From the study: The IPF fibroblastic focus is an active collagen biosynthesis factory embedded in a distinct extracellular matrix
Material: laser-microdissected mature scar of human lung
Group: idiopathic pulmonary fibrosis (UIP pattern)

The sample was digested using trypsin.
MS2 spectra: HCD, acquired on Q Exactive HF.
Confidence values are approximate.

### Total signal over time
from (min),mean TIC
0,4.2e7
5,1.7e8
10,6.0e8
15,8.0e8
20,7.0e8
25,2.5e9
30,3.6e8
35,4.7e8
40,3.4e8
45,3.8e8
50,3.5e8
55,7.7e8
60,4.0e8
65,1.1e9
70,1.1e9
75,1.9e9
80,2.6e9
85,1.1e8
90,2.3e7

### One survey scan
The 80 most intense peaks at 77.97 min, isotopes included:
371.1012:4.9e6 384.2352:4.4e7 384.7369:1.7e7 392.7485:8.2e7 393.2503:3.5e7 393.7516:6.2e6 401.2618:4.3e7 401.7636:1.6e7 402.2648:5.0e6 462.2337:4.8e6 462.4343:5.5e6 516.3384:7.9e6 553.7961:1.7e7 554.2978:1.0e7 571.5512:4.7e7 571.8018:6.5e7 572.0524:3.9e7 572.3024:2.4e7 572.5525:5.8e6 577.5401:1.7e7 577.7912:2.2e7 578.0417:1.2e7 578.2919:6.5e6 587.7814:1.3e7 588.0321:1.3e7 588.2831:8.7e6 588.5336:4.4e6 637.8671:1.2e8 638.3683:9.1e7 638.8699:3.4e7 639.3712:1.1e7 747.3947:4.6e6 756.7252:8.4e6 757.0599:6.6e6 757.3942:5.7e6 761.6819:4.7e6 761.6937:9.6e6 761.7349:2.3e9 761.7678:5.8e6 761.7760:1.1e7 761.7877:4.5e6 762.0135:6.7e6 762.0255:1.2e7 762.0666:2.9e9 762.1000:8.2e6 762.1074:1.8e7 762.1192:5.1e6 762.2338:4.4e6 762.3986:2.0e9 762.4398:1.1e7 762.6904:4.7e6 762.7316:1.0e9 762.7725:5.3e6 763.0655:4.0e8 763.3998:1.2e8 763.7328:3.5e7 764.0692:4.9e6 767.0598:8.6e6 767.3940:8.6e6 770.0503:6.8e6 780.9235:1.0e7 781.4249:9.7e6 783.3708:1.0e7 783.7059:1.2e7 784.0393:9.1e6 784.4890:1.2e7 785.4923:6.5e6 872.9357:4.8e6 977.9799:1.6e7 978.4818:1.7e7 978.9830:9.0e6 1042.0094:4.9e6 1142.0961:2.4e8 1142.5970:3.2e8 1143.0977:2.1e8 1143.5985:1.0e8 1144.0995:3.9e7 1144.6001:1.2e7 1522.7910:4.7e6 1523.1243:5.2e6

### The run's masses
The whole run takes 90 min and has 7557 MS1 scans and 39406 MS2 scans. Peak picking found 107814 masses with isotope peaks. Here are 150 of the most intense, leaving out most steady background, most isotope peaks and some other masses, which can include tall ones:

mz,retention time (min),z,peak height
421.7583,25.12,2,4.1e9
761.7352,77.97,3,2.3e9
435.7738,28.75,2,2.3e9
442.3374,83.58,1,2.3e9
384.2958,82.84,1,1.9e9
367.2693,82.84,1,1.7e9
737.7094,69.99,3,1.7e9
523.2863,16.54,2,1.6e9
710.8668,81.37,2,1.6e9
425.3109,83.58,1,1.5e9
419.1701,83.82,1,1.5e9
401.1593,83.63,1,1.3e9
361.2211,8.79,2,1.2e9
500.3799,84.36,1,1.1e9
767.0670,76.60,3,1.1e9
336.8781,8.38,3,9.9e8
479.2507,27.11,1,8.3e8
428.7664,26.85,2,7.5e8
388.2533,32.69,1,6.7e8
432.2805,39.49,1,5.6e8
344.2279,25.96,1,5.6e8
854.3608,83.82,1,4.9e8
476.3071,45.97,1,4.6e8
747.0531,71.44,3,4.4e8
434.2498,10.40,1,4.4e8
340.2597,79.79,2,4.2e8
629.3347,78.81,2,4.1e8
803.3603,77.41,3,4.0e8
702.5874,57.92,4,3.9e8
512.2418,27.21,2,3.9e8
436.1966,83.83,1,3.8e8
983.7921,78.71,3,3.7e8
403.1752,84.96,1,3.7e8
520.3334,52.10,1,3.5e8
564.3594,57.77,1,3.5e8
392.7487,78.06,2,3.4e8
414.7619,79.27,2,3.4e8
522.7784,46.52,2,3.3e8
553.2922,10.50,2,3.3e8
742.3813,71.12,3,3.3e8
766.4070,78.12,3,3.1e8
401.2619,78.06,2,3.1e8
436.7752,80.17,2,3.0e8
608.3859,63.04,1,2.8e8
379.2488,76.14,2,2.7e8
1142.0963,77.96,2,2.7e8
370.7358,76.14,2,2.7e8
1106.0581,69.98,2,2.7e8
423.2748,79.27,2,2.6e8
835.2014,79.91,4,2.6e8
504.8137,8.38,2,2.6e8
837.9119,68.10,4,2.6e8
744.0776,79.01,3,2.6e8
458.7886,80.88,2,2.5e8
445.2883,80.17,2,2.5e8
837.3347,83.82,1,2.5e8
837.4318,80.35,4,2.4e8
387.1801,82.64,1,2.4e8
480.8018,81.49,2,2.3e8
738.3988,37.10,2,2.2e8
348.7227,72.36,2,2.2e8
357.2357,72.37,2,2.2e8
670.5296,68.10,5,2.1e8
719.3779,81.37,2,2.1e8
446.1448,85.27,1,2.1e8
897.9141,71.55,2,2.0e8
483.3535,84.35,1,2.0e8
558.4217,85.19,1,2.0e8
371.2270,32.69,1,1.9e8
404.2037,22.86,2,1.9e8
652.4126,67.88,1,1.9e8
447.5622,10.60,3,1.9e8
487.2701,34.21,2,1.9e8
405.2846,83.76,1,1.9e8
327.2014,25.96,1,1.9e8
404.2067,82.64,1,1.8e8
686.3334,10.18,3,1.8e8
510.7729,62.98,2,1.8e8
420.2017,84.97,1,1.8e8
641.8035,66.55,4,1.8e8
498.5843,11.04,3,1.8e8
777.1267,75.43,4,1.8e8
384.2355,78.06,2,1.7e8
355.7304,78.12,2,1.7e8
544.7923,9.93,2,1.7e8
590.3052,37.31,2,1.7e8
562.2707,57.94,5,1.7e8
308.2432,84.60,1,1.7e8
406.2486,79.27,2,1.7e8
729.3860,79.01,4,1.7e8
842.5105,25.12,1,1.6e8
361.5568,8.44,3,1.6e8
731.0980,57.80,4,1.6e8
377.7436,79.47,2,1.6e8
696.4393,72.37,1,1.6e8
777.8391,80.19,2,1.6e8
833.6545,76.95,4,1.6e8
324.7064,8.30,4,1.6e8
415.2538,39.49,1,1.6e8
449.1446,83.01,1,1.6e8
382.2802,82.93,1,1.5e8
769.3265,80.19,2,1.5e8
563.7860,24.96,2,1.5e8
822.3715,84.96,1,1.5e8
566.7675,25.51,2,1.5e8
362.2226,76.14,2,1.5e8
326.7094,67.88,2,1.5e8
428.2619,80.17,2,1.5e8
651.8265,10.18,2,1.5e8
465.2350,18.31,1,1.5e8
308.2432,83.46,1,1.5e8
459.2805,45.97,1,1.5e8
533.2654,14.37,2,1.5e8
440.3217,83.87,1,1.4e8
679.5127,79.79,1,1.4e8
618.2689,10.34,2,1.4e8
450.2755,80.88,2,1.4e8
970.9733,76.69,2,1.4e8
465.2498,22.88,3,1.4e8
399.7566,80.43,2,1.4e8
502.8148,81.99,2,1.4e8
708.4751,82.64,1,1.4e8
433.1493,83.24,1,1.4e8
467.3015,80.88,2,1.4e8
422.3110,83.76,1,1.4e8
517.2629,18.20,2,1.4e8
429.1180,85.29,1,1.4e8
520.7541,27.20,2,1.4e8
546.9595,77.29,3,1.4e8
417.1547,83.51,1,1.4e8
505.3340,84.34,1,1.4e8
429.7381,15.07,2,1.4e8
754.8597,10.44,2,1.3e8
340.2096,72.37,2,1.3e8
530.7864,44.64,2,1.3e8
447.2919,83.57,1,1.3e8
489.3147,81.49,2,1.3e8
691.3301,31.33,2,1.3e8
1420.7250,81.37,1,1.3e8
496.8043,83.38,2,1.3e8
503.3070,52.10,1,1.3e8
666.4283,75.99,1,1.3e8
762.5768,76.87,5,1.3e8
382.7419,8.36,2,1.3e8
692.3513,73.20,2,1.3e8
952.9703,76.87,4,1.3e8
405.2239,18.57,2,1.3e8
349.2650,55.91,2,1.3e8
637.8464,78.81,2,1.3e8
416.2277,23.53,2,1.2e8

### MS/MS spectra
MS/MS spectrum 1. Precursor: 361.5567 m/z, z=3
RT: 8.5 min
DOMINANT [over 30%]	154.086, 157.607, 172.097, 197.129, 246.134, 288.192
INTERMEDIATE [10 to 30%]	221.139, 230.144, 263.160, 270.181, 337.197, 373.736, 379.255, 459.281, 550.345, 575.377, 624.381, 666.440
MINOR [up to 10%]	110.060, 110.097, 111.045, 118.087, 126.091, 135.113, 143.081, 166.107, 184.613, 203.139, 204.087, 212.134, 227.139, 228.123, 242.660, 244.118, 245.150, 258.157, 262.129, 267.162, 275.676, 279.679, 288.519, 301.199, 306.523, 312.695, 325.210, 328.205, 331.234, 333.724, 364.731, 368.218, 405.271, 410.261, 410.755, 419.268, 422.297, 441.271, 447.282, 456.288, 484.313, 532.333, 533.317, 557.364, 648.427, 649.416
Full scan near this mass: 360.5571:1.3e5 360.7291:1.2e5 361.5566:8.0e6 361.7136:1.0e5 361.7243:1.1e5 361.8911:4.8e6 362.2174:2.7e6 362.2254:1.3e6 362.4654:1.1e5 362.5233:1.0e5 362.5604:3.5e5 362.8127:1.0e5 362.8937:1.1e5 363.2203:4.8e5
Rank 1: LSLRGPRAGR (prob. 0.45)
Source protein: Rho GTPase-activating protein SYDE1 (SYDE1, Q6ZW31), if the peptide is right
Annotated peaks: 230.144 [y4++]; 312.695 [b6++]; 441.271 [y4-H2O]; 459.281 [y4]; 624.381 [b6]

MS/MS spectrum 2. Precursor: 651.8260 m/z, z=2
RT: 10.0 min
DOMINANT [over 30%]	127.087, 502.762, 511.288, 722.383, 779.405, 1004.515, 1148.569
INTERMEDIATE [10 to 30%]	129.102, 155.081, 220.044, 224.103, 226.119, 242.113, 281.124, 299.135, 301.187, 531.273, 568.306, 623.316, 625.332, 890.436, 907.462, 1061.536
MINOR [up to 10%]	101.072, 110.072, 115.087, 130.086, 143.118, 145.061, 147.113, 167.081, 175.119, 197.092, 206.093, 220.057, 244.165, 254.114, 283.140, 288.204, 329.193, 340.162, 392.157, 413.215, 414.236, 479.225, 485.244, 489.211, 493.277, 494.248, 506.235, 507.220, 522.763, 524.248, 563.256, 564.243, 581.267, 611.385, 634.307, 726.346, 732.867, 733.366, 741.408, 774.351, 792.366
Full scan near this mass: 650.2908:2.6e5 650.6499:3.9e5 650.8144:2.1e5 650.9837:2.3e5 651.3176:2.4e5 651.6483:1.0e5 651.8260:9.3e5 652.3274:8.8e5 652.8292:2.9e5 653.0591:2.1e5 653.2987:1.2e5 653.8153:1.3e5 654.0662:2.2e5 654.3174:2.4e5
Rank 1: GPSGPQGPGGPP(ox)GPK (prob. 0.90)
Source protein: Collagen alpha-1(I) chain (COL1A1, P02452)
Annotated peaks: 101.072 [imm. Q]; 127.087 [a2]; 129.102 [y1-H2O]; 130.086 [y1-NH3]; 145.061 [SG internal]; 147.113 [y1]; 155.081 [b2]; 224.103 [b3-H2O]; 226.119 [PQ internal]; 242.113 [b3]; 244.165 [y2]; 281.124 [b4-H2O]; 283.140 [GPQ internal]; 299.135 [b4]; 301.187 [y3]; 340.162 [GPQG internal]; 414.236 [y4]; 479.225 [PGGPP(ox)G internal]; 494.248 [y11-NH3++]; 502.762 [y11++]; 506.235 [b6-H2O]; 507.220 [b6-NH3]; 511.288 [y5]; 522.763 [y12-NH3++]; 524.248 [b6]; 531.273 [y12++]; 563.256 [b7-H2O]; 564.243 [b7-NH3]; 568.306 [y6]; 581.267 [b7]; 623.316 [y14++]; 625.332 [y7]; 722.383 [y8]; 774.351 [b10-H2O]; 779.405 [y9]; 792.366 [b10]; 890.436 [y10-NH3]; 907.462 [y10]; 1004.515 [y11]; 1061.536 [y12]; 1148.569 [y13]

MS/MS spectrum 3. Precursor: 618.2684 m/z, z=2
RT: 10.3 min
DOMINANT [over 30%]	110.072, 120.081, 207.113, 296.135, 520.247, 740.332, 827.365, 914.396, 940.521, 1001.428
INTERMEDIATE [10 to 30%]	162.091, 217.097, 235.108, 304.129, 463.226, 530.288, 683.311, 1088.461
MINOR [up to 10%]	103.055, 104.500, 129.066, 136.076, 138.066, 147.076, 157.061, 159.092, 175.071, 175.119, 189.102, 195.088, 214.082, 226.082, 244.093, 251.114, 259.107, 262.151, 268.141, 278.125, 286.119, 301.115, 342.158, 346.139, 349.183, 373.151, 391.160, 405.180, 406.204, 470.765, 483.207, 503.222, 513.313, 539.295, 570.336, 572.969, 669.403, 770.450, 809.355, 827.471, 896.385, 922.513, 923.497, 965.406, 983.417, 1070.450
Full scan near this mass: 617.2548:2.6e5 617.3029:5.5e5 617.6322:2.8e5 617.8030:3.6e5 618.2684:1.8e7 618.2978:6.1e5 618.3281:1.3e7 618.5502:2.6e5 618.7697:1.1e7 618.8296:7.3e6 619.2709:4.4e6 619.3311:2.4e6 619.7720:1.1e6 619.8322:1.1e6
Rank 1: FSSSSGYGGGSSR (prob. 0.99)
Source protein: Keratin, type I cytoskeletal 9 (KRT9, P35527) (or a close relative), a common contaminant
Annotated peaks: 120.081 [imm. F]; 136.076 [imm. Y]; 147.076 [SS-CO internal]; 157.061 [SS-H2O internal]; 175.071 [SS internal]; 175.119 [y1]; 207.113 [a2]; 217.097 [b2-H2O]; 235.108 [b2]; 262.151 [y2]; 304.129 [b3-H2O]; 342.158 [y7++]; 349.183 [y3]; 391.160 [b4-H2O]; 405.180 [y9-H2O++]; 406.204 [y4]; 463.226 [y5]; 503.222 [y6-NH3]; 520.247 [y6]; 683.311 [y7]; 740.332 [y8]; 809.355 [y9-H2O]; 827.365 [y9]; 896.385 [y10-H2O]; 914.396 [y10]; 983.417 [y11-H2O]; 1001.428 [y11]; 1070.450 [y12-H2O]; 1088.461 [y12]

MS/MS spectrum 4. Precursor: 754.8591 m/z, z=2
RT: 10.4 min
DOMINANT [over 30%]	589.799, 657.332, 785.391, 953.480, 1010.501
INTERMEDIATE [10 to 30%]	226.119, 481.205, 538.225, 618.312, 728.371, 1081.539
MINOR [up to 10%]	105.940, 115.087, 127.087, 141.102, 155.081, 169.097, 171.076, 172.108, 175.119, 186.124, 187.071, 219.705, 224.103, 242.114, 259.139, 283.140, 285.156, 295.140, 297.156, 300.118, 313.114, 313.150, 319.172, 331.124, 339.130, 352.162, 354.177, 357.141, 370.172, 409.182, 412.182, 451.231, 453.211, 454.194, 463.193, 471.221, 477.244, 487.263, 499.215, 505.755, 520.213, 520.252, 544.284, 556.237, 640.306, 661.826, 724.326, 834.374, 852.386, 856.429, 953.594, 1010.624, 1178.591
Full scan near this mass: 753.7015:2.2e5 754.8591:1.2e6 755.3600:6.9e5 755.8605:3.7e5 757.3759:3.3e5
Rank 1: TLPQGGSSGPAHDER (prob. 0.25)
Source protein: F-box only protein 38 (FBXO38, Q6PIJ6), if the peptide is right
Annotated peaks: 175.119 [y1]; 224.103 [SGP-H2O internal]; 226.119 [GPA internal]; 242.114 [SGP internal]; 283.140 [PQG internal]; 313.150 [SGPA internal]; 556.237 [y4]; 724.326 [y6]; 728.371 [b8]; 785.391 [b9]; 953.480 [b11]

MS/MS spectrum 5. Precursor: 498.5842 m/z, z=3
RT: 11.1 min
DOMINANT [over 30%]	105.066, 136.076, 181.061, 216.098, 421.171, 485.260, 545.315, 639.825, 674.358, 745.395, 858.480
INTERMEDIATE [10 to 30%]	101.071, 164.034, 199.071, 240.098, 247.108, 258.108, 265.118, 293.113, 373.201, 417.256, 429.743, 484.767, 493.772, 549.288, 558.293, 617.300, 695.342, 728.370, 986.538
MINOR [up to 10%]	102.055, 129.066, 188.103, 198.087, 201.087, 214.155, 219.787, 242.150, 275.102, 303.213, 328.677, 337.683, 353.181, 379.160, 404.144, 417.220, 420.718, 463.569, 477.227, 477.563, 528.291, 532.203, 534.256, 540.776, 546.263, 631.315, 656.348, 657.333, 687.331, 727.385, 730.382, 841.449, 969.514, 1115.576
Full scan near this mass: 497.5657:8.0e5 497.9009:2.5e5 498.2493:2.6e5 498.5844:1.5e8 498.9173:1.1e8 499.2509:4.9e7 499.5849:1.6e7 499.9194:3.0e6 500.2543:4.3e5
Rank 1: SQYEQLAEQNRK (prob. 0.99)
Source protein: Keratin, type I cytoskeletal 10 (KRT10, P13645) (or a close relative), a common contaminant
Annotated peaks: 101.071 [imm. Q]; 102.055 [imm. E]; 136.076 [imm. Y]; 188.103 [a2]; 198.087 [b2-H2O]; 199.071 [b2-NH3]; 201.087 [AE internal]; 214.155 [QL-CO internal]; 216.098 [b2]; 240.098 [EQ-H2O internal]; 242.150 [QL internal]; 258.108 [EQ internal]; 265.118 [YE-CO internal]; 275.102 [YE-H2O internal]; 293.113 [YE internal]; 303.213 [y2]; 328.677 [y5-H2O++]; 337.683 [y5++]; 373.201 [y6++]; 379.160 [b3]; 417.256 [y3]; 421.171 [QYE internal]; 429.743 [y7++]; 484.767 [y8-H2O++]; 485.260 [y8-NH3++]; 493.772 [y8++]; 528.291 [y4-NH3]; 534.256 [YEQL internal]; 545.315 [y4]; 549.288 [y9-H2O++]; 558.293 [y9++]; 631.315 [y10-NH3++]; 639.825 [y10++]; 656.348 [y5-H2O]; 657.333 [y5-NH3]; 674.358 [y5]; 695.342 [y11-NH3++]; 727.385 [y6-H2O]; 728.370 [y6-NH3]; 745.395 [y6]; 841.449 [y7-NH3]; 858.480 [y7]; 969.514 [y8-NH3]; 986.538 [y8]; 1115.576 [y9]

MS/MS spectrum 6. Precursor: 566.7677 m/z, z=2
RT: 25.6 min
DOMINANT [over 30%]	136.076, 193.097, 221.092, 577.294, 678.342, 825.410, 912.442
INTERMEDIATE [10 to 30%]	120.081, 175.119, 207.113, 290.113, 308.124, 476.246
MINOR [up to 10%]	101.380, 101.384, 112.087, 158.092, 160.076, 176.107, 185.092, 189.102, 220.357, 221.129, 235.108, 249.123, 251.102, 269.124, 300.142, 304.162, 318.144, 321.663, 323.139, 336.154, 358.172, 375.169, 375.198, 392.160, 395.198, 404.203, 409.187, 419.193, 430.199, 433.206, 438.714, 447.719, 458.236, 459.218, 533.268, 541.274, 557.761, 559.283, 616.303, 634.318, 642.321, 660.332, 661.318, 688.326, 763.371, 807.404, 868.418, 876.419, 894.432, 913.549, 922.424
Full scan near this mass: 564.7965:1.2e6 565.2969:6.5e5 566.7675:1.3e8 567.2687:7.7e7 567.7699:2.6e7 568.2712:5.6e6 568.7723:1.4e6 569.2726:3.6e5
Rank 1: GYSFTTTAER (prob. 0.99)
Source protein: Actin, cytoplasmic 2 (ACTG1, P63261) (or a close relative)
Annotated peaks: 112.087 [imm. R-NH3]; 120.081 [imm. F]; 136.076 [imm. Y]; 158.092 [y1-NH3]; 175.119 [y1]; 193.097 [a2]; 207.113 [SF-CO internal]; 221.092 [b2]; 221.129 [FT-CO internal]; 235.108 [SF internal]; 249.123 [FT internal]; 251.102 [YS internal]; 290.113 [b3-H2O]; 304.162 [y2]; 308.124 [b3]; 318.144 [SFT-H2O internal]; 336.154 [SFT internal]; 358.172 [y3-NH3]; 375.198 [y3]; 404.203 [y7-H2O++]; 447.719 [y8-H2O++]; 458.236 [y4-H2O]; 459.218 [y4-NH3]; 476.246 [y4]; 557.761 [precursor-H2O++]; 559.283 [y5-H2O]; 577.294 [y5]; 660.332 [y6-H2O]; 661.318 [y6-NH3]; 678.342 [y6]; 807.404 [y7-H2O]; 825.410 [y7]; 894.432 [y8-H2O]; 912.442 [y8]

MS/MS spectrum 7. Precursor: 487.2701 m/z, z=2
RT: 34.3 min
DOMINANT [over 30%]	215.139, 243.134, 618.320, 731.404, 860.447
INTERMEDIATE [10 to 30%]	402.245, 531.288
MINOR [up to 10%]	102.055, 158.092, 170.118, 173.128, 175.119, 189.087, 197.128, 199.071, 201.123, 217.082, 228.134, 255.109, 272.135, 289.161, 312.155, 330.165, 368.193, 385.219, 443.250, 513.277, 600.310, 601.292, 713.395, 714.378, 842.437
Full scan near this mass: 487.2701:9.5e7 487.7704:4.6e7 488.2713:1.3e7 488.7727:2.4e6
Rank 1: IEISELNR (prob. 0.99)
Source protein: Keratin, type II cytoskeletal 1 (KRT1, P04264) (or a close relative), a common contaminant
Annotated peaks: 102.055 [imm. E]; 158.092 [y1-NH3]; 173.128 [IS-CO internal]; 175.119 [y1]; 189.087 [SE-CO internal]; 199.071 [SE-H2O internal]; 201.123 [IS internal]; 215.139 [a2]; 217.082 [SE internal]; 228.134 [LN internal]; 243.134 [b2]; 272.135 [y2-NH3]; 289.161 [y2]; 312.155 [EIS-H2O internal]; 330.165 [EIS internal]; 385.219 [y3-NH3]; 402.245 [y3]; 443.250 [b4]; 513.277 [y4-H2O]; 531.288 [y4]; 600.310 [y5-H2O]; 601.292 [y5-NH3]; 618.320 [y5]; 713.395 [y6-H2O]; 714.378 [y6-NH3]; 731.404 [y6]; 842.437 [y7-H2O]; 860.447 [y7]

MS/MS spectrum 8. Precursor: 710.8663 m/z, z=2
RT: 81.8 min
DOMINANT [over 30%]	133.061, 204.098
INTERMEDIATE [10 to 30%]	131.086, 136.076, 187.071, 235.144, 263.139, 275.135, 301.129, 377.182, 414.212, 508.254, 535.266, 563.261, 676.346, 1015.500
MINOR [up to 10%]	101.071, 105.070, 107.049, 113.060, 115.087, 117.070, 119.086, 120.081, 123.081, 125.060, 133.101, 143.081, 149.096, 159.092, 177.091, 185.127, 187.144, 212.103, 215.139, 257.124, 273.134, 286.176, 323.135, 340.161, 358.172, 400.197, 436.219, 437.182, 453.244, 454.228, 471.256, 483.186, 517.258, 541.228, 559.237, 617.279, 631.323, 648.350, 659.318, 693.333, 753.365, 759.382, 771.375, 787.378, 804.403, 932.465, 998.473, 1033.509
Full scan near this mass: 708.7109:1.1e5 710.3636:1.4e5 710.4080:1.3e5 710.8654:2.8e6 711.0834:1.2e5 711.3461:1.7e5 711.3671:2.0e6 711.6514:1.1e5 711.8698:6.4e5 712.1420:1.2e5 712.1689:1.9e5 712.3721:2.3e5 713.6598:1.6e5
Rank 1: YVNWIQQTIAAN (prob. 0.99)
Source protein: Trypsin (P00761, Sus scrofa), a common contaminant
Annotated peaks: 101.071 [imm. Q]; 115.087 [AA-CO internal]; 133.061 [y1]; 136.076 [imm. Y]; 143.081 [AA internal]; 159.092 [imm. W]; 185.127 [IA internal]; 187.071 [y2-NH3]; 187.144 [TI-CO internal]; 204.098 [y2]; 215.139 [TI internal]; 235.144 [a2]; 257.124 [y3-H2O]; 263.139 [b2]; 273.134 [NW-CO internal]; 275.135 [y3]; 286.176 [TIA internal]; 301.129 [NW internal]; 340.161 [QQT-H2O internal]; 358.172 [QQT internal]; 377.182 [b3]; 400.197 [VNW internal]; 414.212 [NWI internal]; 471.256 [y5-H2O]; 535.266 [a4]; 563.261 [b4]; 648.350 [a5]; 659.318 [b5-NH3]; 676.346 [b5]; 787.378 [b6-NH3]; 804.403 [b6]; 932.465 [b7]; 1015.500 [b8-H2O]; 1033.509 [b8]

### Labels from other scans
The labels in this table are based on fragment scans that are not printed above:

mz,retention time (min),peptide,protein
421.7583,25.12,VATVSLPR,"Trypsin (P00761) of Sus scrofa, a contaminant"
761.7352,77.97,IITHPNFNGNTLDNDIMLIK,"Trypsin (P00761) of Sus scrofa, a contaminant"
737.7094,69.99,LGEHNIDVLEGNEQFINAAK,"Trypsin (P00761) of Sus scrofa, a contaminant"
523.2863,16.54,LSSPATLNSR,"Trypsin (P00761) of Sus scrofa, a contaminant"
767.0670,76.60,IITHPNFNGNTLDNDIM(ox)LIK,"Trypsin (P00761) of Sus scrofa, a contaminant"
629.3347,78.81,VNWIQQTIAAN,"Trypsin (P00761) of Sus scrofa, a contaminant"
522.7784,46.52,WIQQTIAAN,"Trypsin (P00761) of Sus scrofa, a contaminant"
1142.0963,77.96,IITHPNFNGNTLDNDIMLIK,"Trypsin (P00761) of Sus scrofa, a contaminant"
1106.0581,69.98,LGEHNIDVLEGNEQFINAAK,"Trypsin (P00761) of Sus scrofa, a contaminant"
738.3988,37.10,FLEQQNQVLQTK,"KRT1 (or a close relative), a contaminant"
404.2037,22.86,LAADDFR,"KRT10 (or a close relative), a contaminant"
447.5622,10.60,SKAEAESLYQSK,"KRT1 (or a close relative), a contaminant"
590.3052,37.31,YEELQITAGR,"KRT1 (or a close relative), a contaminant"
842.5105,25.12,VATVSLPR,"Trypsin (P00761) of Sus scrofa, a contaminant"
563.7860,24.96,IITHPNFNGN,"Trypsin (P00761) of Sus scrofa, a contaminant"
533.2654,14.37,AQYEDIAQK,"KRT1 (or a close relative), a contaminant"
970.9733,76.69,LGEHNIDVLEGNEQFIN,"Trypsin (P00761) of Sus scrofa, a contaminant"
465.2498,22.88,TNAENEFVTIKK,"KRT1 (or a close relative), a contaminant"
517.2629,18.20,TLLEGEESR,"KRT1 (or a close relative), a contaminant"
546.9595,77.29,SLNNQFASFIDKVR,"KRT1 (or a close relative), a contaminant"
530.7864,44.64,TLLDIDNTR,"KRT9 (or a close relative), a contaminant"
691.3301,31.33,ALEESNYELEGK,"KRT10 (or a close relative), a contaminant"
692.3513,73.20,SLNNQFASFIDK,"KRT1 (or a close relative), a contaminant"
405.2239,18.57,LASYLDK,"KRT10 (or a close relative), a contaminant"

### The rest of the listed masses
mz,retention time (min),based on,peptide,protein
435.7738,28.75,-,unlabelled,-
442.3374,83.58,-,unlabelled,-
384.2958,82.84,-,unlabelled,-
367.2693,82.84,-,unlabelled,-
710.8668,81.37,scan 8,YVNWIQQTIAAN,"Trypsin (P00761) of Sus scrofa, a contaminant"
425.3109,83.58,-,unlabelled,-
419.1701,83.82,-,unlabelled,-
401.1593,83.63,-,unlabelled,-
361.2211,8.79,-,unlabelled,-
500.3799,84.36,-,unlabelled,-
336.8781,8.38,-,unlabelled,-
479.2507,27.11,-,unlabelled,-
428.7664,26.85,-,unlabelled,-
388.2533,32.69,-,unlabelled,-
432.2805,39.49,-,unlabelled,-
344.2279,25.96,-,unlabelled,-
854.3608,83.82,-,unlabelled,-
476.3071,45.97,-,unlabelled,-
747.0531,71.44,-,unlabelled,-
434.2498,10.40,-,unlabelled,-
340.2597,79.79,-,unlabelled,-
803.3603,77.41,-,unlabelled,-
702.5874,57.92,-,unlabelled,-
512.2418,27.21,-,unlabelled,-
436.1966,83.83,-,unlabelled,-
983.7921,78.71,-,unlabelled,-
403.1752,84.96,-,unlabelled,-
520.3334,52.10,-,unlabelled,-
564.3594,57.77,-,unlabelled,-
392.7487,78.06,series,"likely an ethoxylated polymer, in a series with steps of C2H4O",-
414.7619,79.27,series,"likely an ethoxylated polymer, in a series with steps of C2H4O",-
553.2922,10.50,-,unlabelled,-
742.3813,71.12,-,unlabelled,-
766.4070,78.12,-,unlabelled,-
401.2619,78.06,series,"likely an ethoxylated polymer, in a series with steps of C2H4O",-
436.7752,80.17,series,"likely an ethoxylated polymer, in a series with steps of C2H4O",-
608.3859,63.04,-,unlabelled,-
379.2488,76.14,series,"likely an ethoxylated polymer, in a series with steps of C2H4O",-
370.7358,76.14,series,"likely an ethoxylated polymer, in a series with steps of C2H4O",-
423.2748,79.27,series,"likely an ethoxylated polymer, in a series with steps of C2H4O",-
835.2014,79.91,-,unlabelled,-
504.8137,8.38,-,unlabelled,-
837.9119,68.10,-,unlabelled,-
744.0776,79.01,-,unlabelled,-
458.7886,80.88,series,"likely an ethoxylated polymer, in a series with steps of C2H4O",-
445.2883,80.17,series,"likely an ethoxylated polymer, in a series with steps of C2H4O",-
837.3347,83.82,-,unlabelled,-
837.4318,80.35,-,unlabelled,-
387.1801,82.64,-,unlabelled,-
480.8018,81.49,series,"likely an ethoxylated polymer, in a series with steps of C2H4O",-
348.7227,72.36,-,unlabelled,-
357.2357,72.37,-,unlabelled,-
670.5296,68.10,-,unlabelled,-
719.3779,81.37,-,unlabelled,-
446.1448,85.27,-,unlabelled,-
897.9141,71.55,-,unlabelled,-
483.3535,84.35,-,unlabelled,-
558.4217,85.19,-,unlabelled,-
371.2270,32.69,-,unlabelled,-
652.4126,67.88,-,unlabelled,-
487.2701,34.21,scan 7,IEISELNR,"KRT1 (or a close relative), a contaminant"
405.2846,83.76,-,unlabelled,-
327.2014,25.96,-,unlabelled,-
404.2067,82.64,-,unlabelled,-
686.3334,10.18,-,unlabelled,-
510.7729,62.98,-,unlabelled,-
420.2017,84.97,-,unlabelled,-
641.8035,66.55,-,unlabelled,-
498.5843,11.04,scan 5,SQYEQLAEQNRK,"KRT10 (or a close relative), a contaminant"
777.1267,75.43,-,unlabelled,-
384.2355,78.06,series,"likely an ethoxylated polymer, in a series with steps of C2H4O",-
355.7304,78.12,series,"likely an ethoxylated polymer, in a series with steps of C2H4O",-
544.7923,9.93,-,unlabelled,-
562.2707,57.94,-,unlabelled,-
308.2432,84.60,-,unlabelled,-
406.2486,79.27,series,"likely an ethoxylated polymer, in a series with steps of C2H4O",-
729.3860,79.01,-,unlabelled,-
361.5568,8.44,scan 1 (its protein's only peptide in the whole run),LSLRGPRAGR (only a guess),"SYDE1, if the peptide is right (rests on one peptide)"
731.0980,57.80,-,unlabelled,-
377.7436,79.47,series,"likely an ethoxylated polymer, in a series with steps of C2H4O",-
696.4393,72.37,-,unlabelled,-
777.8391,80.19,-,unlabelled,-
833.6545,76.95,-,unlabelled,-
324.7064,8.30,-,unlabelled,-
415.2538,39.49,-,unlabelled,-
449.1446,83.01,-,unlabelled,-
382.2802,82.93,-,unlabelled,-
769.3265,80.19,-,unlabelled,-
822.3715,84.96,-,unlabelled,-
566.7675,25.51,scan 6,GYSFTTTAER,ACTG1 (or a close relative)
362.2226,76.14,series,"likely an ethoxylated polymer, in a series with steps of C2H4O",-
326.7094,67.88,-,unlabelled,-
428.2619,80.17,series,"likely an ethoxylated polymer, in a series with steps of C2H4O",-
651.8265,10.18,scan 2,GPSGPQGPGGPP(ox)GPK,COL1A1
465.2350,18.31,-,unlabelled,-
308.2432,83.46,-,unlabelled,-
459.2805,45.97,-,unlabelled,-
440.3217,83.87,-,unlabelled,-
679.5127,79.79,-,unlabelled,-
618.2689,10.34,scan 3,FSSSSGYGGGSSR,"KRT9 (or a close relative), a contaminant"
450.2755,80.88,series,"likely an ethoxylated polymer, in a series with steps of C2H4O",-
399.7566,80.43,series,"likely an ethoxylated polymer, in a series with steps of C2H4O",-
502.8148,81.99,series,"likely an ethoxylated polymer, in a series with steps of C2H4O",-
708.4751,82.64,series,"likely an ethoxylated polymer, in a series with steps of C2H4O",-
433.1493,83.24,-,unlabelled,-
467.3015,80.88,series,"likely an ethoxylated polymer, in a series with steps of C2H4O",-
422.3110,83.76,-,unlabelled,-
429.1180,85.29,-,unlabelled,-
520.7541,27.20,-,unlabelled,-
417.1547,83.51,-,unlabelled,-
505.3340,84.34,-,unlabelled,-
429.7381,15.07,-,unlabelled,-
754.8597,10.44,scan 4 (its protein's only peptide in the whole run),TLPQGGSSGPAHDER (only a guess),"FBXO38, if the peptide is right (rests on one peptide)"
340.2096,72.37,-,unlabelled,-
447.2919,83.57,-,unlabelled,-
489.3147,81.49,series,"likely an ethoxylated polymer, in a series with steps of C2H4O",-
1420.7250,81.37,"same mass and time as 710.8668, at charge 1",YVNWIQQTIAAN,"Trypsin (P00761) of Sus scrofa, a contaminant"
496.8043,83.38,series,"likely an ethoxylated polymer, in a series with steps of C2H4O",-
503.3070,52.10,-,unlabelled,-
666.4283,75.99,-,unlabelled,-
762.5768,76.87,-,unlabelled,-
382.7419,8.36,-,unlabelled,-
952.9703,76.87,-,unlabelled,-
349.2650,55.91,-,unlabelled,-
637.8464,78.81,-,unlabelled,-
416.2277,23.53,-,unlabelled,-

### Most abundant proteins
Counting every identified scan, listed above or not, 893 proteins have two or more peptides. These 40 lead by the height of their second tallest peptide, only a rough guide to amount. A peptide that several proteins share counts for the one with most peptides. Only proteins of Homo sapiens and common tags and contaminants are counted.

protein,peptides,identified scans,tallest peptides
"Trypsin (P00761, Sus scrofa), a common contaminant",36,376,4.1e9 2.3e9 1.7e9
"Keratin, type II cytoskeletal 1 (KRT1, P04264), a common contaminant",61,244,2.3e8 2.2e8 1.9e8
"Keratin, type I cytoskeletal 10 (KRT10, P13645), a common contaminant",45,182,1.9e8 1.8e8 1.3e8
"Keratin, type I cytoskeletal 9 (KRT9, P35527), a common contaminant",38,144,1.4e8 1.3e8 1.1e8
"Collagen alpha-2(I) chain (COL1A2, P08123)",45,160,1.4e8 1.2e8 9.5e7
"Actin, cytoplasmic 2 (ACTG1, P63261) (or a close relative)",37,120,1.5e8 1.1e8 1.1e8
"Collagen alpha-1(I) chain (COL1A1, P02452)",47,274,1.5e8 1.0e8 9.7e7
"Hemoglobin subunit beta (HBB, P68871)",15,48,1.2e8 8.7e7 2.6e7
"Collagen alpha-1(III) chain (COL3A1, P02461)",44,184,1.1e8 8.4e7 7.9e7
"Histone H4 (H4C1, P62805)",13,60,8.5e7 8.1e7 4.2e7
"Keratin, type II cytoskeletal 2 epidermal (KRT2, P35908), a common contaminant",52,154,1.1e8 7.7e7 6.3e7
"Hemoglobin subunit alpha (HBA1, P69905)",12,38,6.9e7 6.0e7 1.8e7
"Albumin (ALB, P02768)",28,87,7.1e7 5.8e7 2.8e7
"Vimentin (VIM, P08670)",54,146,8.1e7 5.7e7 3.7e7
"Histone H3.3 (H3-3A, P84243) (or a close relative)",8,25,5.6e7 3.7e7 1.1e7
"Histone H2B type 1-K (H2BC12, O60814) (or a close relative)",10,24,8.3e7 3.3e7 2.2e7
"Histone H2A type 1-B/E (H2AC4, P04908) (or a close relative)",7,16,9.7e7 3.2e7 4.3e6
"Cathepsin G (CTSG, P08311)",10,48,5.9e7 2.7e7 2.7e7
"Keratin, type II cytoskeletal 5 (KRT5, P13647), a common contaminant",29,71,2.2e7 2.2e7 1.4e7
"Tubulin alpha-1A chain (TUBA1A, Q71U36) (or a close relative)",17,35,3.4e7 2.0e7 8.8e6
"Collagen alpha-3(VI) chain (COL6A3, P12111)",108,228,2.2e7 1.9e7 1.7e7
"Collagen alpha-1(VI) chain (COL6A1, P12109)",26,78,1.8e7 1.7e7 1.2e7
"Glyceraldehyde-3-phosphate dehydrogenase (GAPDH, P04406)",19,44,1.9e7 1.7e7 1.5e7
"Actin, alpha cardiac muscle 1 (ACTC1, P68032) (or a close relative)",5,24,3.1e7 1.6e7 4.8e6
"Beta-lactoglobulin (LGB, P02754, Bos taurus), a common contaminant",12,27,1.6e7 1.5e7 9.9e6
"Keratin, type I cytoskeletal 14 (KRT14, P02533), a common contaminant",31,76,1.5e7 1.4e7 1.3e7
"Annexin A2 (ANXA2, P07355)",25,67,1.8e7 1.4e7 1.4e7
"Beta-casein (CSN2, P02666, Bos taurus), a common contaminant",2,5,1.6e7 1.4e7
"Annexin A5 (ANXA5, P08758)",15,29,2.0e7 1.3e7 8.9e6
"Alpha-S2-casein (CSN1S2, P02663, Bos taurus), a common contaminant",9,21,1.7e7 1.2e7 1.2e7
"All-trans-retinol dehydrogenase [NAD(+)] ADH1B (ADH1B, P00325)",20,45,1.9e7 1.1e7 9.7e6
"Collagen alpha-2(VI) chain (COL6A2, P12110)",22,44,1.1e7 1.1e7 1.1e7
"Amine oxidase [copper-containing] 3 (AOC3, Q16853)",14,39,1.7e7 1.1e7 8.8e6
Immunoglobulin gamma-1 heavy chain (P0DOX5),10,52,1.1e7 1.0e7 4.3e6
"Protein-glutamine gamma-glutamyltransferase 2 (TGM2, P21980)",19,31,1.1e7 1.0e7 9.7e6
"Alpha-S1-casein (CSN1S1, P02662, Bos taurus), a common contaminant",9,19,1.3e7 1.0e7 4.7e6
"Tropomyosin alpha-4 chain (TPM4, P67936)",15,26,1.3e7 9.9e6 3.8e6
"Tubulin beta chain (TUBB, P07437)",19,45,1.1e7 9.6e6 8.3e6
"Collagen alpha-1(XIV) chain (COL14A1, Q05707)",45,105,9.5e7 9.2e6 6.0e6
"Annexin A6 (ANXA6, P08133)",30,51,9.0e6 8.8e6 7.1e6

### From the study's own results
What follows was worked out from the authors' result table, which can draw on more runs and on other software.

# Protein levels across laser-microdissected regions of human idiopathic pulmonary fibrosis lung

Lung tissue removed at transplantation from people with idiopathic pulmonary fibrosis was sectioned and three kinds of region were cut out by laser capture microdissection: fibroblastic foci, mature scar, and the adjacent alveoli that look histologically normal. Fibroblastic foci are small clusters of myofibroblasts laying down new extracellular matrix at the edge of fibrotic tissue, and they are a hallmark of the usual interstitial pneumonia pattern. Mature scar is older, dense, collagen-rich fibrosis. Each region was analysed by label-free mass spectrometry, and each protein's level is compared across the three regions.

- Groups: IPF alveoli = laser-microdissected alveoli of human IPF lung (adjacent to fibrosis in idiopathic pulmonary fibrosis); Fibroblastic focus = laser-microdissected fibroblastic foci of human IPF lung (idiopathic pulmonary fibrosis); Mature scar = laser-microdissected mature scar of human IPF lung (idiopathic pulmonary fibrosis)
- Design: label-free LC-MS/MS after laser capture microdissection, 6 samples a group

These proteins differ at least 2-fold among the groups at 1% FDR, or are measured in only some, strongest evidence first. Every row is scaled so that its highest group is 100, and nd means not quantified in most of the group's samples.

Marginal zone B- and B1-cell-specific protein (MZB1): IPF alveoli = 7, Fibroblastic focus = 6, Mature scar = 100; Calponin-1 (CNN1): IPF alveoli = 4, Fibroblastic focus = 100, Mature scar = 37; Collagen alpha-1(XII) chain (COL12A1): IPF alveoli = 11, Fibroblastic focus = 100, Mature scar = 3; Fibronectin (FN1): IPF alveoli = 11, Fibroblastic focus = 100, Mature scar = 13; Amine oxidase [flavin-containing] A (MAOA): IPF alveoli = 100, Fibroblastic focus = 3, Mature scar = 20; Periostin (POSTN): IPF alveoli = 4, Fibroblastic focus = 100, Mature scar = 14; Periplakin (PPL): IPF alveoli = 100, Fibroblastic focus = 8, Mature scar = 4; Fibulin-1 (FBLN1): IPF alveoli = 12, Fibroblastic focus = 100, Mature scar = 20; Envoplakin (EVPL): IPF alveoli = 100, Fibroblastic focus = 16, Mature scar = 4; Coagulation factor XIII A chain (F13A1): IPF alveoli = 31, Fibroblastic focus = 13, Mature scar = 100; Versican core protein (VCAN): IPF alveoli = 6, Fibroblastic focus = 100, Mature scar = 20; von Willebrand factor (VWF): IPF alveoli = 25, Fibroblastic focus = 9, Mature scar = 100; Collagen alpha-1(XIV) chain (COL14A1): IPF alveoli = 9, Fibroblastic focus = 100, Mature scar = 97.
Myosin-14 (MYH14): IPF alveoli = 100, Fibroblastic focus = 13, Mature scar = 7; Caveolae-associated protein 2 (CAVIN2): IPF alveoli = 100, Fibroblastic focus = 8, Mature scar = 30; Inter-alpha-trypsin inhibitor heavy chain H1 (ITIH1): IPF alveoli = 8, Fibroblastic focus = 100, Mature scar = 16; Tryptophan--tRNA ligase, cytoplasmic (WARS1): IPF alveoli = 100, Fibroblastic focus = 14, Mature scar = 18; Transforming growth factor-beta-induced protein ig-h3 (TGFBI): IPF alveoli = 20, Fibroblastic focus = 100, Mature scar = 28; Keratin, type II cytoskeletal 8 (KRT8): IPF alveoli = 100, Fibroblastic focus = 32, Mature scar = 9; Fibulin-2 (FBLN2): IPF alveoli = 11, Fibroblastic focus = 100, Mature scar = 55; Annexin A3 (ANXA3): IPF alveoli = 100, Fibroblastic focus = 18, Mature scar = 10; Filamin-C (FLNC): IPF alveoli = 6, Fibroblastic focus = 100, Mature scar = 22; Bifunctional 3'-phosphoadenosine 5'-phosphosulfate synthase 2 (PAPSS2): IPF alveoli = 100, Fibroblastic focus = 57, Mature scar = 13; Collagen alpha-1(I) chain (COL1A1): IPF alveoli = 12, Fibroblastic focus = 100, Mature scar = 56; Prostacyclin synthase (PTGIS): IPF alveoli = 10, Fibroblastic focus = 100, Mature scar = 40; Phospholipid-transporting ATPase ABCA3 (ABCA3): IPF alveoli = 100, Fibroblastic focus = nd, Mature scar = 11.
Napsin-A (NAPSA): IPF alveoli = 100, Fibroblastic focus = 14, Mature scar = 21; Adipocyte enhancer-binding protein 1 (AEBP1): IPF alveoli = 10, Fibroblastic focus = 100, Mature scar = 14; Steryl-sulfatase (STS): IPF alveoli = 13, Fibroblastic focus = 100, Mature scar = 25; Lysophosphatidylcholine acyltransferase 1 (LPCAT1): IPF alveoli = 100, Fibroblastic focus = 15, Mature scar = 14; Unconventional myosin-Ib (MYO1B): IPF alveoli = 100, Fibroblastic focus = 31, Mature scar = 22; Cytoskeleton-associated protein 4 (CKAP4): IPF alveoli = 25, Fibroblastic focus = 100, Mature scar = 49; Transgelin (TAGLN): IPF alveoli = 15, Fibroblastic focus = 100, Mature scar = 67; Na(+)/H(+) exchange regulatory cofactor NHE-RF2 (NHERF2): IPF alveoli = 100, Fibroblastic focus = nd, Mature scar = 13; Peroxisomal multifunctional enzyme type 2 (HSD17B4): IPF alveoli = 100, Fibroblastic focus = 17, Mature scar = 31; Palladin (PALLD): IPF alveoli = 19, Fibroblastic focus = 100, Mature scar = 40; Collagen alpha-3(VI) chain (COL6A3): IPF alveoli = 29, Fibroblastic focus = 100, Mature scar = 63; Prostaglandin F2 receptor negative regulator (PTGFRN): IPF alveoli = 13, Fibroblastic focus = 100, Mature scar = 31; Laminin subunit alpha-5 (LAMA5): IPF alveoli = 100, Fibroblastic focus = 10, Mature scar = 27.
Anterior gradient protein 3 (AGR3): IPF alveoli = 100, Fibroblastic focus = nd, Mature scar = 10; Collagen alpha-6(VI) chain (COL6A6): IPF alveoli = 100, Fibroblastic focus = 10, Mature scar = 41; EMILIN-1 (EMILIN1): IPF alveoli = 25, Fibroblastic focus = 100, Mature scar = 76; Cytochrome b5 (CYB5A): IPF alveoli = 100, Fibroblastic focus = 16, Mature scar = 15; Keratin, type I cytoskeletal 18 (KRT18): IPF alveoli = 100, Fibroblastic focus = 34, Mature scar = 15; Cartilage-associated protein (CRTAP): IPF alveoli = 15, Fibroblastic focus = 100, Mature scar = 19; Spondin-1 (SPON1): IPF alveoli = 16, Fibroblastic focus = 100, Mature scar = 26; Cell adhesion molecule CEACAM6 (CEACAM6): IPF alveoli = 100, Fibroblastic focus = 20, Mature scar = 14; Mimecan (OGN): IPF alveoli = 22, Fibroblastic focus = 100, Mature scar = 81; Tropomyosin beta chain (TPM2): IPF alveoli = 12, Fibroblastic focus = 100, Mature scar = 52; Drebrin (DBN1): IPF alveoli = 22, Fibroblastic focus = 100, Mature scar = 27; PDZ and LIM domain protein 7 (PDLIM7): IPF alveoli = 16, Fibroblastic focus = 100, Mature scar = 26; Collagen alpha-1(III) chain (COL3A1): IPF alveoli = 16, Fibroblastic focus = 100, Mature scar = 54.
Sulfide:quinone oxidoreductase, mitochondrial (SQOR): IPF alveoli = 100, Fibroblastic focus = 20, Mature scar = 47; Serpin H1 (SERPINH1): IPF alveoli = 29, Fibroblastic focus = 100, Mature scar = 28; Collagen alpha-2(VI) chain (COL6A2): IPF alveoli = 31, Fibroblastic focus = 100, Mature scar = 54; Heat shock 70 kDa protein 12B (HSPA12B): IPF alveoli = 100, Fibroblastic focus = 17, Mature scar = 21; Caldesmon (CALD1): IPF alveoli = 21, Fibroblastic focus = 100, Mature scar = 36; Procollagen C-endopeptidase enhancer 1 (PCOLCE): IPF alveoli = nd, Fibroblastic focus = 100, Mature scar = 17; Microtubule-actin cross-linking factor 1, isoforms 1/2/3/4/5 (MACF1): IPF alveoli = 100, Fibroblastic focus = 22, Mature scar = 36; HLA class II histocompatibility antigen, DR alpha chain (HLA-DRA): IPF alveoli = 100, Fibroblastic focus = 17, Mature scar = 52; Delta-sarcoglycan (SGCD): IPF alveoli = 23, Fibroblastic focus = 100, Mature scar = 41; NADPH--cytochrome P450 reductase (POR): IPF alveoli = 100, Fibroblastic focus = 28, Mature scar = 24; Dihydropyrimidinase-related protein 3 (DPYSL3): IPF alveoli = 32, Fibroblastic focus = 100, Mature scar = 48; Long-chain-fatty-acid--CoA ligase 1 (ACSL1): IPF alveoli = 100, Fibroblastic focus = 29, Mature scar = 23; V-type proton ATPase 116 kDa subunit a 3 (TCIRG1): IPF alveoli = 100, Fibroblastic focus = 31, Mature scar = 40.
Thioredoxin domain-containing protein 5 (TXNDC5): IPF alveoli = 26, Fibroblastic focus = 36, Mature scar = 100; Myosin regulatory light polypeptide 9 (MYL9): IPF alveoli = 30, Fibroblastic focus = 100, Mature scar = 80; Lumican (LUM): IPF alveoli = 30, Fibroblastic focus = 100, Mature scar = 96; Basal cell adhesion molecule (BCAM): IPF alveoli = 100, Fibroblastic focus = nd, Mature scar = 28; L-xylulose reductase (DCXR): IPF alveoli = 100, Fibroblastic focus = 32, Mature scar = 62; Fatty acid synthase (FASN): IPF alveoli = 100, Fibroblastic focus = 25, Mature scar = 25; Integrin alpha-V (ITGAV): IPF alveoli = 26, Fibroblastic focus = 100, Mature scar = 35; KN motif and ankyrin repeat domain-containing protein 2 (KANK2): IPF alveoli = 29, Fibroblastic focus = 100, Mature scar = 67; Leiomodin-1 (LMOD1): IPF alveoli = 27, Fibroblastic focus = 100, Mature scar = 76; Phosphoglucomutase-like protein 5 (PGM5): IPF alveoli = 31, Fibroblastic focus = 39, Mature scar = 100; Collagen alpha-1(XV) chain (COL15A1): IPF alveoli = 33, Fibroblastic focus = 100, Mature scar = 83; Stomatin (STOM): IPF alveoli = 100, Fibroblastic focus = 34, Mature scar = 62; UDP-glucose 6-dehydrogenase (UGDH): IPF alveoli = 32, Fibroblastic focus = 100, Mature scar = 51.
Complement C1q subcomponent subunit C (C1QC): IPF alveoli = 27, Fibroblastic focus = 100, Mature scar = 41; ATP-citrate synthase (ACLY): IPF alveoli = 100, Fibroblastic focus = 31, Mature scar = 38; Tubulin beta-2A chain (TUBB2A/TUBB2B): IPF alveoli = 33, Fibroblastic focus = 100, Mature scar = 78; Aldehyde dehydrogenase, mitochondrial (ALDH2): IPF alveoli = 100, Fibroblastic focus = 28, Mature scar = 35; Collagen alpha-1(VI) chain (COL6A1): IPF alveoli = 31, Fibroblastic focus = 100, Mature scar = 60; Epoxide hydrolase 1 (EPHX1): IPF alveoli = 100, Fibroblastic focus = 34, Mature scar = 69; Signal peptidase complex subunit 2 (SPCS2): IPF alveoli = 50, Fibroblastic focus = 40, Mature scar = 100; Aldehyde dehydrogenase family 3 member A2 (ALDH3A2): IPF alveoli = 100, Fibroblastic focus = 43, Mature scar = 42; Aldehyde dehydrogenase X, mitochondrial (ALDH1B1): IPF alveoli = 28, Fibroblastic focus = 100, Mature scar = 46; Cytochrome b-c1 complex subunit 2, mitochondrial (UQCRC2): IPF alveoli = 100, Fibroblastic focus = 30, Mature scar = 53; Amine oxidase [copper-containing] 3 (AOC3): IPF alveoli = 69, Fibroblastic focus = 34, Mature scar = 100; Fibrillin-1 (FBN1): IPF alveoli = 30, Fibroblastic focus = 100, Mature scar = 91; Complement C1q subcomponent subunit B (C1QB): IPF alveoli = 31, Fibroblastic focus = 100, Mature scar = 46.
Acetyl-CoA acetyltransferase, mitochondrial (ACAT1): IPF alveoli = 100, Fibroblastic focus = 37, Mature scar = 57; Ras-related protein Ral-A (RALA): IPF alveoli = 100, Fibroblastic focus = 41, Mature scar = 37; Fructose-1,6-bisphosphatase 1 (FBP1): IPF alveoli = 100, Fibroblastic focus = 31, Mature scar = 38; Methanethiol oxidase (SELENBP1): IPF alveoli = 100, Fibroblastic focus = 32, Mature scar = 52; Catenin delta-1 (CTNND1): IPF alveoli = 100, Fibroblastic focus = 55, Mature scar = 41; Glutathione peroxidase 3 (GPX3): IPF alveoli = 35, Fibroblastic focus = 86, Mature scar = 100; Protein kinase C and casein kinase substrate in neurons protein 2 (PACSIN2): IPF alveoli = 100, Fibroblastic focus = 51, Mature scar = 39; Peroxiredoxin-4 (PRDX4): IPF alveoli = 43, Fibroblastic focus = 60, Mature scar = 100; Endoplasmin (HSP90B1): IPF alveoli = 49, Fibroblastic focus = 50, Mature scar = 100; Delta-1-pyrroline-5-carboxylate synthase (ALDH18A1): IPF alveoli = 39, Fibroblastic focus = 100, Mature scar = 51; Basement membrane-specific heparan sulfate proteoglycan core protein (HSPG2): IPF alveoli = 38, Fibroblastic focus = 100, Mature scar = 58; Creatine kinase B-type (CKB): IPF alveoli = 100, Fibroblastic focus = 41, Mature scar = 94; Sorting nexin-9 (SNX9): IPF alveoli = 40, Fibroblastic focus = 100, Mature scar = 62.
Adenylate kinase isoenzyme 1 (AK1): IPF alveoli = 100, Fibroblastic focus = 48, Mature scar = 51; Spectrin alpha chain, non-erythrocytic 1 (SPTAN1): IPF alveoli = 100, Fibroblastic focus = 43, Mature scar = 65; Myosin light chain kinase, smooth muscle (MYLK): IPF alveoli = 41, Fibroblastic focus = 100, Mature scar = 80; Cytosolic non-specific dipeptidase (CNDP2): IPF alveoli = 100, Fibroblastic focus = 49, Mature scar = 76; NADH-cytochrome b5 reductase 1 (CYB5R1): IPF alveoli = 100, Fibroblastic focus = 42, Mature scar = 64; Translocon-associated protein subunit alpha (SSR1): IPF alveoli = 46, Fibroblastic focus = 78, Mature scar = 100; Protein flightless-1 homolog (FLII): IPF alveoli = 100, Fibroblastic focus = 47, Mature scar = 67; Ribosome-binding protein 1 (RRBP1): IPF alveoli = 46, Fibroblastic focus = 100, Mature scar = 75; Tropomyosin alpha-4 chain (TPM4): IPF alveoli = 47, Fibroblastic focus = 100, Mature scar = 46; Unconventional myosin-Ic (MYO1C): IPF alveoli = 100, Fibroblastic focus = 47, Mature scar = 50; Leukotriene A-4 hydrolase (LTA4H): IPF alveoli = 100, Fibroblastic focus = 48, Mature scar = 60; Src substrate cortactin (CTTN): IPF alveoli = 60, Fibroblastic focus = 100, Mature scar = 49; Dehydrogenase/reductase SDR family member 7 (DHRS7): IPF alveoli = 100, Fibroblastic focus = 50, Mature scar = 61.

The alveolar regions are highest in type II pneumocyte proteins used in surfactant handling, such as ABCA3, napsin-A and LPCAT1, along with the epithelial keratin KRT8. Fibroblastic foci lead in newly made matrix and myofibroblast proteins, including collagen XII, fibronectin, periostin, versican, fibulins and calponin-1. Mature scar peaks in the plasma-cell protein MZB1 and in the vascular and blood proteins von Willebrand factor and factor XIII A, which fits immune cell aggregates and vessels within the scar; even the alveoli here come from fibrotic lungs and are not normal lung.